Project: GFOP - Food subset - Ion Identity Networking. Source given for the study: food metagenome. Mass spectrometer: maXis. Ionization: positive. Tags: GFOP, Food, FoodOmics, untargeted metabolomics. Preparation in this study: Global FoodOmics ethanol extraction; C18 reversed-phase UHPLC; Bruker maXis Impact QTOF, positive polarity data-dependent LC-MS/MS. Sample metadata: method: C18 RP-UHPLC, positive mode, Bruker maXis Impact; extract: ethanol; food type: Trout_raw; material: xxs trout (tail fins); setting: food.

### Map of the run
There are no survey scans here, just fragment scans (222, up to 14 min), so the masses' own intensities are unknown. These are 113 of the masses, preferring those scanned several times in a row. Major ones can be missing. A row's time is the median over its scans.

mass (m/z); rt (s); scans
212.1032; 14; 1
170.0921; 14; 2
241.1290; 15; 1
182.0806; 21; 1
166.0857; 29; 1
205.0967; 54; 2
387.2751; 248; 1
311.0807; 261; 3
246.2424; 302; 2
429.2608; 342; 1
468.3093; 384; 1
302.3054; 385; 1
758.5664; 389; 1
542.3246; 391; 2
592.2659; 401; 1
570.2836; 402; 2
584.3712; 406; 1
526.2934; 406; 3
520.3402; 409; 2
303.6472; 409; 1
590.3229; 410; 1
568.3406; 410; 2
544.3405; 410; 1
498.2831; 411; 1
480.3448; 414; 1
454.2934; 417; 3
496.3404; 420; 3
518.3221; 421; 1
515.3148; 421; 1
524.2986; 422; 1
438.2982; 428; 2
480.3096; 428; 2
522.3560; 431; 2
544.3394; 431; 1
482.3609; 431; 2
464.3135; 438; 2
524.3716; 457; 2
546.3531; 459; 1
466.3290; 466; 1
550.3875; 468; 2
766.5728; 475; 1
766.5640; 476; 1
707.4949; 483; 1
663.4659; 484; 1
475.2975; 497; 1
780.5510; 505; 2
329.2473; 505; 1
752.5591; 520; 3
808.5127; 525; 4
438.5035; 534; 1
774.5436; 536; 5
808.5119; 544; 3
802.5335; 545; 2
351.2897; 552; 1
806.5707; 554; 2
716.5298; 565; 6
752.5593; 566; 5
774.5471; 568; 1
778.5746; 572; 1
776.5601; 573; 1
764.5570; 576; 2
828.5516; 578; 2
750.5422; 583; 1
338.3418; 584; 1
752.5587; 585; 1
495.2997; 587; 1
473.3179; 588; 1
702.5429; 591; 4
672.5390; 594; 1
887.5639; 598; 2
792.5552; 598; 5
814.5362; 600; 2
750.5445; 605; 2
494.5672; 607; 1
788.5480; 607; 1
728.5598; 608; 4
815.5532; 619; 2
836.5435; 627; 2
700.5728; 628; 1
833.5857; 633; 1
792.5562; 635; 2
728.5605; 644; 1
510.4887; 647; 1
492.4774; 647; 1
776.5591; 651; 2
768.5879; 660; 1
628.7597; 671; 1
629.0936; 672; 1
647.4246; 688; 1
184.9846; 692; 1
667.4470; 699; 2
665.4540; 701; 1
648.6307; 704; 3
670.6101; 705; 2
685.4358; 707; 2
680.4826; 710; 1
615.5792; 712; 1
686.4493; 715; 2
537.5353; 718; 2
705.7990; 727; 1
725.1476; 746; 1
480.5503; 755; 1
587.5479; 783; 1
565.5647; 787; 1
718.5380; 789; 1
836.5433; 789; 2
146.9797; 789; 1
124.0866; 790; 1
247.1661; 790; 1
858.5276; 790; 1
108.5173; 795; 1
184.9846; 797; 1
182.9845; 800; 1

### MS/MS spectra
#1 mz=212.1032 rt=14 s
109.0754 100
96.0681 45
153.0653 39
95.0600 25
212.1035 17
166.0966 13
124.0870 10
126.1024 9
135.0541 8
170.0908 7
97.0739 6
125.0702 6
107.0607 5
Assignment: Likely N-Acetyl-3-methylhistidine, CC(=O)NC(Cc1cncn1C)C(=O)O (C9H13N3O3, [M+H]+). (p = 0.78). Likely class: Carboxylic acids and derivatives.
Candidates for C9H13N3O3 [M+H]+, with the chance of each: 78% N-Acetyl-3-methylhistidine, CC(=O)NC(Cc1cncn1C)C(=O)O | 3% N-Acetyl-1-methyl-histidine, CC(=O)NC(Cc1cn(C)cn1)C(=O)O | 19% not listed
Fragment ions: 212.1035 precursor | 166.0966 C8H12N3O+ (loss of CH2O2) | 153.0653 C7H9N2O2+ (piece *C(Cc1cncn1C)C(=O)O) | 135.0541 C7H7N2O+ (loss of C2H7NO2) | 126.1024 C6H12N3+ (loss of C3H2O3) | 125.0702 C6H9N2O+ (loss of C3H5NO2) | 124.0870 C6H10N3+ (loss of C3H4O3) | 109.0754 C6H9N2+ (loss of C3H5NO3) | 107.0607 C6H7N2+ (loss of C3H7NO3) | 95.0600 C5H7N2+ (piece *Cc1cncn1C)

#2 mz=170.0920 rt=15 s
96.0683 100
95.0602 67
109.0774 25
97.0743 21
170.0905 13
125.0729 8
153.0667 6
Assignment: 3-methylhistidine, C7H11N3O2, [M+H]+, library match (level 2). SMILES Cn1cncc1CC(N)C(=O)O. (Carboxylic acids and derivatives).
Fragment ions: 170.0905 precursor | 95.0602 C5H7N2+ (piece *Cc1cncn1C)

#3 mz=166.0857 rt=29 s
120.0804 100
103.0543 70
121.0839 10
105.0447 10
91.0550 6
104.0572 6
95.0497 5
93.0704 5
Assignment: Neutral formula C9H11NO2 ([M+H]+); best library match Phenylalanine, SMILES NC(Cc1ccccc1)C(=O)O.
Fragment ions: 120.0804 C8H10N+ phenylalanine immonium | 103.0543 C8H7+ (loss of CH5NO2) | 95.0497 C6H7O+ (loss of C3H5NO) | 93.0704 C7H9+ (piece *Cc1ccccc1) | 91.0550 C7H7+ benzyl/tropylium

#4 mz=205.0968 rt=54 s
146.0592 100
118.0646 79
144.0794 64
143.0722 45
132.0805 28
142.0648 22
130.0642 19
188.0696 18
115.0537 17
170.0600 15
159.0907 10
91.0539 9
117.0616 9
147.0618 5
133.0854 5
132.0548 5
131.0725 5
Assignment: Level 2: Tryptophan | C11H12N2O2 | [M+H]+ | NC(Cc1c[nH]c2ccccc12)C(=O)O. Class: Organoheterocyclic compounds / Indoles and derivatives.
Fragment ions: 188.0696 C11H10NO2+ (loss of NH3) | 170.0600 C11H8NO+ (loss of H2O + NH3) | 159.0907 C10H11N2+ tryptophan immonium | 146.0592 C9H8NO+ (loss of C2H5NO) | 143.0722 C10H9N+• | 142.0648 C10H8N+ (loss of CH5NO2) | 132.0805 C9H10N+ (piece *Cc1c[nH]c2ccccc12) | 130.0642 C9H8N+ indolylmethyl (quinolinium) | 118.0646 C8H8N+ (piece *c1c[nH]c2ccccc12) | 115.0537 C9H7+ (loss of C2H6N2O2) | 91.0539 C7H7+ (loss of C4H6N2O2)

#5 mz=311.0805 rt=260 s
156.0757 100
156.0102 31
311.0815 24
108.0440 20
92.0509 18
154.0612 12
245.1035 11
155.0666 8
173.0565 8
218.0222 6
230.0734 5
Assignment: Putatively Sulfadimethoxine (C12H14N4O4S, [M+H]+): COc1cc(NS(=O)(=O)c2ccc(N)cc2)nc(OC)n1 The spectrum does not separate it from Sulfadoxine (COc1ncnc(NS(=O)(=O)c2ccc(N)cc2)c1OC). Compound class: Benzenoids / Benzene and substituted derivatives.
Fragment ions: 311.0815 precursor | 245.1035 C12H13N4O2+ (loss of H2O2S) | 218.0222 C6H8N3O4S+ (loss of C6H7N) | 156.0757 C6H10N3O2+ (loss of C6H5NO2S) | 156.0102 C6H6NO2S+ (loss of C6H9N3O2) | 154.0612 C6H8N3O2+ (loss of C6H7NO2S) | 108.0440 C6H6NO+

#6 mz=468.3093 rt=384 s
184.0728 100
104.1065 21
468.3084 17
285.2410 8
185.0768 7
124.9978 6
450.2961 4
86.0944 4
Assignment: Lipid: LPC 14:0 (C22H46NO7P, [M+H]+). The spectrum gives chain length, not branching or attachment site.
Fragment ions: 468.3084 precursor | 450.2961 C22H45NO6P+ (loss of H2O) | 285.2410 C17H33O3+ (loss of C5H14NO4P) | 104.1065 C5H14NO+

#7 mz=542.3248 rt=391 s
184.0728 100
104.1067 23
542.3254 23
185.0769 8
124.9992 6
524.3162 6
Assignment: lysophosphatidylcholine; LPC 20:5; C28H48NO7P; [M+H]+. Double-bond position and branching are not determined.
Fragment ions: 542.3254 precursor | 124.9992 C2H6O4P+ | 104.1067 C5H14NO+

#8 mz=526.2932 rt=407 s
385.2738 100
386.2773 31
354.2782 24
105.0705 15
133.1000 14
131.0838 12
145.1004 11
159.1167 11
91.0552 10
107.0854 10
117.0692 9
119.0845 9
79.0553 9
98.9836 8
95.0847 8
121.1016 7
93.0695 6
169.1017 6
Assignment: [M+H]+ of LPE 22:6, C27H44NO7P (rule-based lipid annotation).
Fragment ions: 385.2738 C25H37O3+ (loss of C2H8NO4P) | 354.2782 C24H36NO+ (loss of C3H9O6P) | 169.1017 C13H13+ | 159.1167 C12H15+ | 145.1004 C11H13+ | 133.1000 C10H13+ | 121.1016 C9H13+ | 119.0845 C9H11+ | 117.0692 C9H9+ | 107.0854 C8H11+ | 105.0705 C8H9+ | 98.9836 H4O4P+ | 95.0847 C7H11+ | 93.0695 C7H9+

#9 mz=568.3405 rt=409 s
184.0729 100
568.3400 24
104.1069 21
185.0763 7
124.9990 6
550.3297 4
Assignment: Lipid: LPC 22:6 (C30H50NO7P, [M+H]+).
Fragment ions: 568.3400 precursor | 550.3297 C30H49NO6P+ (loss of H2O) | 124.9990 C2H6O4P+ | 104.1069 C5H14NO+

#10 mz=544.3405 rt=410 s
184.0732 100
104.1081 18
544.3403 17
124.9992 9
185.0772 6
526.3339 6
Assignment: LPC 20:4, C28H50NO7P, [M+H]+; lysophosphatidylcholine by its class-specific fragments.
Fragment ions: 544.3403 precursor | 124.9992 C2H6O4P+

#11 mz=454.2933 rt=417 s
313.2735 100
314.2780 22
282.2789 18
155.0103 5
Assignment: Lipid: LPE 16:0 (C21H44NO7P, [M+H]+).
Fragment ions: 313.2735 C19H37O3+ (loss of C2H8NO4P) | 282.2789 C18H36NO+ (loss of C3H9O6P) | 155.0103 C3H8O5P+

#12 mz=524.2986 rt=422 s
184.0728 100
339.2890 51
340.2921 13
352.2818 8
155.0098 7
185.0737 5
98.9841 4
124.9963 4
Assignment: Lipid LPS 18:1 (C24H46NO9P, [M+H]+); chains and positions are not fixed. (p = 0.99).
Fragment ions: 352.2818 C21H38NO3+ (loss of C3H9O6P) | 339.2890 C21H39O3+ (loss of C3H8NO6P) | 155.0098 C3H8O5P+ | 98.9841 H4O4P+

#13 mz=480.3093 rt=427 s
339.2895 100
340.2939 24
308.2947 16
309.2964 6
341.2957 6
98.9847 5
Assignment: Lipid: LPE 18:1 (C23H46NO7P, [M+H]+). The chain is known only by its carbons and double bonds.
Fragment ions: 339.2895 C21H39O3+ (loss of C2H8NO4P) | 308.2947 C20H38NO+ (loss of C3H9O6P) | 98.9847 H4O4P+

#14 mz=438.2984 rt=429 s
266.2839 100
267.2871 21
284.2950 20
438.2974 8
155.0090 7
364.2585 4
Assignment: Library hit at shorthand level: LPE O-16:1 | C21H44NO6P | [M+H]+. Double-bond position and branching are not determined.
Fragment ions: 438.2974 precursor | 364.2585 C18H39NO4P+ (loss of C3H6O2) | 284.2950 C18H38NO+ (loss of C3H7O5P) | 266.2839 C18H36N+ (loss of C3H9O6P)

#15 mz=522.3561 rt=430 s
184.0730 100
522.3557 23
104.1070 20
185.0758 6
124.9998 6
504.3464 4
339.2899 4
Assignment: lysophosphatidylcholine; LPC 18:1; C26H52NO7P; [M+H]+. The chain is known only by its carbons and double bonds.
Fragment ions: 522.3557 precursor | 504.3464 C26H51NO6P+ (loss of H2O) | 339.2899 C21H39O3+ (loss of C5H14NO4P) | 124.9998 C2H6O4P+ | 104.1070 C5H14NO+

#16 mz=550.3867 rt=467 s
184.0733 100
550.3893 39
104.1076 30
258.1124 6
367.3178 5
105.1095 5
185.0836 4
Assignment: Lipid: LPC 20:1 (C28H56NO7P, [M+H]+). Double-bond position and branching are not determined.
Fragment ions: 550.3893 precursor | 367.3178 C23H43O3+ (loss of C5H14NO4P) | 104.1076 C5H14NO+

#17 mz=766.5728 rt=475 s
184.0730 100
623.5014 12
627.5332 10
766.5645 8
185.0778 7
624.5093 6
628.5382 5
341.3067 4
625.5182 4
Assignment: Lipid: PC O-36:5 (C44H80NO7P, [M+H]+).
Fragment ions: 766.5645 precursor | 627.5332 C41H71O4+ (loss of C3H10NO3P) | 624.5093 C37H71NO4P+ (loss of C7H10O3)

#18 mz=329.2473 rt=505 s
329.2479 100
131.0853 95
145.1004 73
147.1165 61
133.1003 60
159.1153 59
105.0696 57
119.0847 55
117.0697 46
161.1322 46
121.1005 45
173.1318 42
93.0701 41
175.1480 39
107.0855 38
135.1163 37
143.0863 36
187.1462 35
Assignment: FA 22:6, C22H32O2, [M+H]+ (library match). (fatty acid).
Fragment ions: 329.2479 precursor | 175.1480 C13H19+ (loss of C9H14O2) | 173.1318 C13H17+ (loss of C9H16O2) | 161.1322 C12H17+ (loss of C10H16O2) | 147.1165 C11H15+ (loss of C11H18O2) | 145.1004 C11H13+ (loss of C11H20O2) | 135.1163 C10H15+ (loss of C12H18O2) | 133.1003 C10H13+ (loss of C12H20O2) | 131.0853 C10H11+ (loss of C12H22O2) | 121.1005 C9H13+ | 119.0847 C9H11+ | 117.0697 C9H9+ | 107.0855 C8H11+ | 105.0696 C8H9+ | 93.0701 C7H9+

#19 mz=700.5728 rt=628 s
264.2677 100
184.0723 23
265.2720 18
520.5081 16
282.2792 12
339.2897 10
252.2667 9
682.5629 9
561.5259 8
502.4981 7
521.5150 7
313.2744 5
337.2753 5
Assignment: hexosylceramide; HexCer 18:1;O2/16:0; C40H77NO8; [M+H]+.
Fragment ions: 682.5629 C40H76NO7+ (loss of H2O) | 561.5259 C37H69O3+ (loss of C3H9NO5) | 520.5081 C34H66NO2+ (loss of C6H12O6) | 502.4981 C34H64NO+ (loss of C6H14O7) | 339.2897 C21H39O3+ | 313.2744 C19H37O3+ | 282.2792 C18H36NO+ | 264.2677 C18H34N+ | 252.2667 C17H34N+

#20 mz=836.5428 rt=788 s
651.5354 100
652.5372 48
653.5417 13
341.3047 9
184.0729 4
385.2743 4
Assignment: [M+H]+ of PS 40:6, C46H78NO10P (rule-based lipid annotation).
Fragment ions: 385.2743 C25H37O3+ | 341.3047 C21H41O3+

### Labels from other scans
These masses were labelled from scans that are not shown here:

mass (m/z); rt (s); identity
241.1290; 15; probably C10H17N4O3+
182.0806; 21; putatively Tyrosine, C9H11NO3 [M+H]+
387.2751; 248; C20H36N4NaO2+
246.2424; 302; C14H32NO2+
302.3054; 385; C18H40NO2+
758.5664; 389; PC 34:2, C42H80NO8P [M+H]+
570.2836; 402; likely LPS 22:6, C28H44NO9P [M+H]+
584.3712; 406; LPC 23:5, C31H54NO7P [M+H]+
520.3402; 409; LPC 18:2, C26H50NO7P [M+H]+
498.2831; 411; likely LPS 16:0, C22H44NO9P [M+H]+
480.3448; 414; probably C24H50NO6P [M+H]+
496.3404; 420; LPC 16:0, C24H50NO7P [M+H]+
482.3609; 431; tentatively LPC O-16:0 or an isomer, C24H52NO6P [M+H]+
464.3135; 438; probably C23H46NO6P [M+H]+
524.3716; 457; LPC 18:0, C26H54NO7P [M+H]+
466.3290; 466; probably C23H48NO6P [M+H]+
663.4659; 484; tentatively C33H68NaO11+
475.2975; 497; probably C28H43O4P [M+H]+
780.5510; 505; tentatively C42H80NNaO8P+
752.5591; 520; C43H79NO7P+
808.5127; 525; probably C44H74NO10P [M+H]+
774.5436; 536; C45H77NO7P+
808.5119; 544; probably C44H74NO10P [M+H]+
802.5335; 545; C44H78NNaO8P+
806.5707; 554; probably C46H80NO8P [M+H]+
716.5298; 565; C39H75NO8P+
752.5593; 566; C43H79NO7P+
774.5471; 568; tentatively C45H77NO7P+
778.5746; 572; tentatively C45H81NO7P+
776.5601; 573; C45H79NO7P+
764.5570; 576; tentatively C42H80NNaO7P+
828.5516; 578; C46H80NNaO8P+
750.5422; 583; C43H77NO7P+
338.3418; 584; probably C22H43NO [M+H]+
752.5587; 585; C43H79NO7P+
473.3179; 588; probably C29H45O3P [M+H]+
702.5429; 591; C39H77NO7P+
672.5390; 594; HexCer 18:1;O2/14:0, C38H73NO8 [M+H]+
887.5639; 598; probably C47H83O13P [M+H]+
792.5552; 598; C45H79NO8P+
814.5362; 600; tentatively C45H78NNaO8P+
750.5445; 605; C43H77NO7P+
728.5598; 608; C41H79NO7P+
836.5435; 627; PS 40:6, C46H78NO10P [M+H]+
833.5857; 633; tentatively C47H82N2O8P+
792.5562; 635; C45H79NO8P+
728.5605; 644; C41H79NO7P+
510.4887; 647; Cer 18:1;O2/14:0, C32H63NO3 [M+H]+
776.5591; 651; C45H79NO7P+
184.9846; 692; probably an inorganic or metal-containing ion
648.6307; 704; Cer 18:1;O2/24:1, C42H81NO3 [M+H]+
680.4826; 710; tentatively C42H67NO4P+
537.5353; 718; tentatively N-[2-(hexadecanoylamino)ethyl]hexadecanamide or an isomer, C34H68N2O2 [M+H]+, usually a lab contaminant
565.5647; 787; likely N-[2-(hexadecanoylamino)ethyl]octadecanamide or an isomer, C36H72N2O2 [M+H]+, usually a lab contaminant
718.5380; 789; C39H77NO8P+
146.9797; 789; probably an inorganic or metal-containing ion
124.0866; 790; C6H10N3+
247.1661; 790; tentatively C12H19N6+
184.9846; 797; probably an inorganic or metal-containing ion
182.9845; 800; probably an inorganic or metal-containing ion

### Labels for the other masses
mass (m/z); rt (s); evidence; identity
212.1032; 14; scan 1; likely N-Acetyl-3-methylhistidine, C9H13N3O3 [M+H]+
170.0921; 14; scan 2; putatively 3-methylhistidine, C7H11N3O2 [M+H]+
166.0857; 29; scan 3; putatively Phenylalanine, C9H11NO2 [M+H]+
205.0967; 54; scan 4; putatively Tryptophan, C11H12N2O2 [M+H]+
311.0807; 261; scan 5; putatively Sulfadimethoxine or an isomer, C12H14N4O4S [M+H]+, often an added standard
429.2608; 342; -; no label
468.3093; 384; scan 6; LPC 14:0, C22H46NO7P [M+H]+
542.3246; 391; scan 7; LPC 20:5, C28H48NO7P [M+H]+
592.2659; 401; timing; probably [M+Na]+ of the molecule that gives 570.2836 (likely LPS 22:6)
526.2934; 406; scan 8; LPE 22:6, C27H44NO7P [M+H]+
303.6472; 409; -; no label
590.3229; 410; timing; probably [M+Na]+ of the molecule that gives 568.3406 (LPC 22:6)
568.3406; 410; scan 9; LPC 22:6, C30H50NO7P [M+H]+
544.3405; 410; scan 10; LPC 20:4, C28H50NO7P [M+H]+
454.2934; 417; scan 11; LPE 16:0, C21H44NO7P [M+H]+
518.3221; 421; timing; probably [M+Na]+ of the molecule that gives 496.3404 (LPC 16:0)
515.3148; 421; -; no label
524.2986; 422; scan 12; LPS 18:1, C24H46NO9P [M+H]+
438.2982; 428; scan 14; putatively LPE O-16:1, C21H44NO6P [M+H]+
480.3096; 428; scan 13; LPE 18:1, C23H46NO7P [M+H]+
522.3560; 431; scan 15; LPC 18:1, C26H52NO7P [M+H]+
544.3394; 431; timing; probably [M+Na]+ of the molecule that gives 522.3560 (LPC 18:1)
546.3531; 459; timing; probably [M+Na]+ of the molecule that gives 524.3716 (LPC 18:0)
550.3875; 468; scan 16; LPC 20:1, C28H56NO7P [M+H]+
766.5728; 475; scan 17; PC O-36:5, C44H80NO7P [M+H]+
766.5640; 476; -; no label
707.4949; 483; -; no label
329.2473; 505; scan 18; putatively FA 22:6, C22H32O2 [M+H]+
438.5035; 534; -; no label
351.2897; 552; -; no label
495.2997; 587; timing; probably [M+Na]+ of the molecule that gives 473.3179 (C29H45O3P)
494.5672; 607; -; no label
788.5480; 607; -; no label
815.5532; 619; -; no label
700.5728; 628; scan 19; HexCer 18:1;O2/16:0, C40H77NO8 [M+H]+
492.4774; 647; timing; probably [M+H-H2O]+ of the molecule that gives 510.4887 (Cer 18:1;O2/14:0)
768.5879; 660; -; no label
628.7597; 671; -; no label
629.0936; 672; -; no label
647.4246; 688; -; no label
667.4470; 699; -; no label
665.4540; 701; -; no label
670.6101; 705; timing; probably [M+Na]+ of the molecule that gives 648.6307 (Cer 18:1;O2/24:1)
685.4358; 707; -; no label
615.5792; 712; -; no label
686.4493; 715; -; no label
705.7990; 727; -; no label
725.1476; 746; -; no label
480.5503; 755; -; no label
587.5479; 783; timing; probably [M+Na]+ of the molecule that gives 565.5647 (likely N-[2-(hexadecanoylamino)ethyl]octadecanamide or an isomer), usually a lab contaminant
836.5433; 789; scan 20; PS 40:6, C46H78NO10P [M+H]+
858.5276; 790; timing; probably [M+Na]+ of the molecule that gives 836.5433 (PS 40:6)
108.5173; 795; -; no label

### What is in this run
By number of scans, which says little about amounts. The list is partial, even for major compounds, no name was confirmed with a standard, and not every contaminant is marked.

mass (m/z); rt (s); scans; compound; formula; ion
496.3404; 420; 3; LPC 16:0; C24H50NO7P; [M+H]+
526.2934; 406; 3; LPE 22:6; C27H44NO7P; [M+H]+
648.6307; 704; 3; Cer 18:1;O2/24:1; C42H81NO3; [M+H]+
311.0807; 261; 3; putatively Sulfadimethoxine or an isomer, often an added standard; C12H14N4O4S; [M+H]+
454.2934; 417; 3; LPE 16:0; C21H44NO7P; [M+H]+
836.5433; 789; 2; PS 40:6; C46H78NO10P; [M+H]+
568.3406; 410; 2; LPC 22:6; C30H50NO7P; [M+H]+
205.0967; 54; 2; putatively Tryptophan; C11H12N2O2; [M+H]+
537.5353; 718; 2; tentatively N-[2-(hexadecanoylamino)ethyl]hexadecanamide or an isomer, usually a lab contaminant; C34H68N2O2; [M+H]+
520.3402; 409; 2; LPC 18:2; C26H50NO7P; [M+H]+
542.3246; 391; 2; LPC 20:5; C28H48NO7P; [M+H]+
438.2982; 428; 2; putatively LPE O-16:1; C21H44NO6P; [M+H]+
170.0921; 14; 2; putatively 3-methylhistidine; C7H11N3O2; [M+H]+
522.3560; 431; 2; LPC 18:1; C26H52NO7P; [M+H]+
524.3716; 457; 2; LPC 18:0; C26H54NO7P; [M+H]+
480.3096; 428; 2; LPE 18:1; C23H46NO7P; [M+H]+
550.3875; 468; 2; LPC 20:1; C28H56NO7P; [M+H]+
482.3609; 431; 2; tentatively LPC O-16:0 or an isomer; C24H52NO6P; [M+H]+
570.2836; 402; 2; likely LPS 22:6; C28H44NO9P; [M+H]+
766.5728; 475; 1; PC O-36:5; C44H80NO7P; [M+H]+
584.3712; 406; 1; LPC 23:5; C31H54NO7P; [M+H]+
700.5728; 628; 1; HexCer 18:1;O2/16:0; C40H77NO8; [M+H]+
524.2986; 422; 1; LPS 18:1; C24H46NO9P; [M+H]+
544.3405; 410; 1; LPC 20:4; C28H50NO7P; [M+H]+
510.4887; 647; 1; Cer 18:1;O2/14:0; C32H63NO3; [M+H]+
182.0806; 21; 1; putatively Tyrosine; C9H11NO3; [M+H]+
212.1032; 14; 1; likely N-Acetyl-3-methylhistidine; C9H13N3O3; [M+H]+
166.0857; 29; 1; putatively Phenylalanine; C9H11NO2; [M+H]+
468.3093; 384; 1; LPC 14:0; C22H46NO7P; [M+H]+
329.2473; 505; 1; putatively FA 22:6; C22H32O2; [M+H]+
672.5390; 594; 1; HexCer 18:1;O2/14:0; C38H73NO8; [M+H]+
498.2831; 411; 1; likely LPS 16:0; C22H44NO9P; [M+H]+
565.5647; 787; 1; likely N-[2-(hexadecanoylamino)ethyl]octadecanamide or an isomer, usually a lab contaminant; C36H72N2O2; [M+H]+
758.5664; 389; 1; PC 34:2; C42H80NO8P; [M+H]+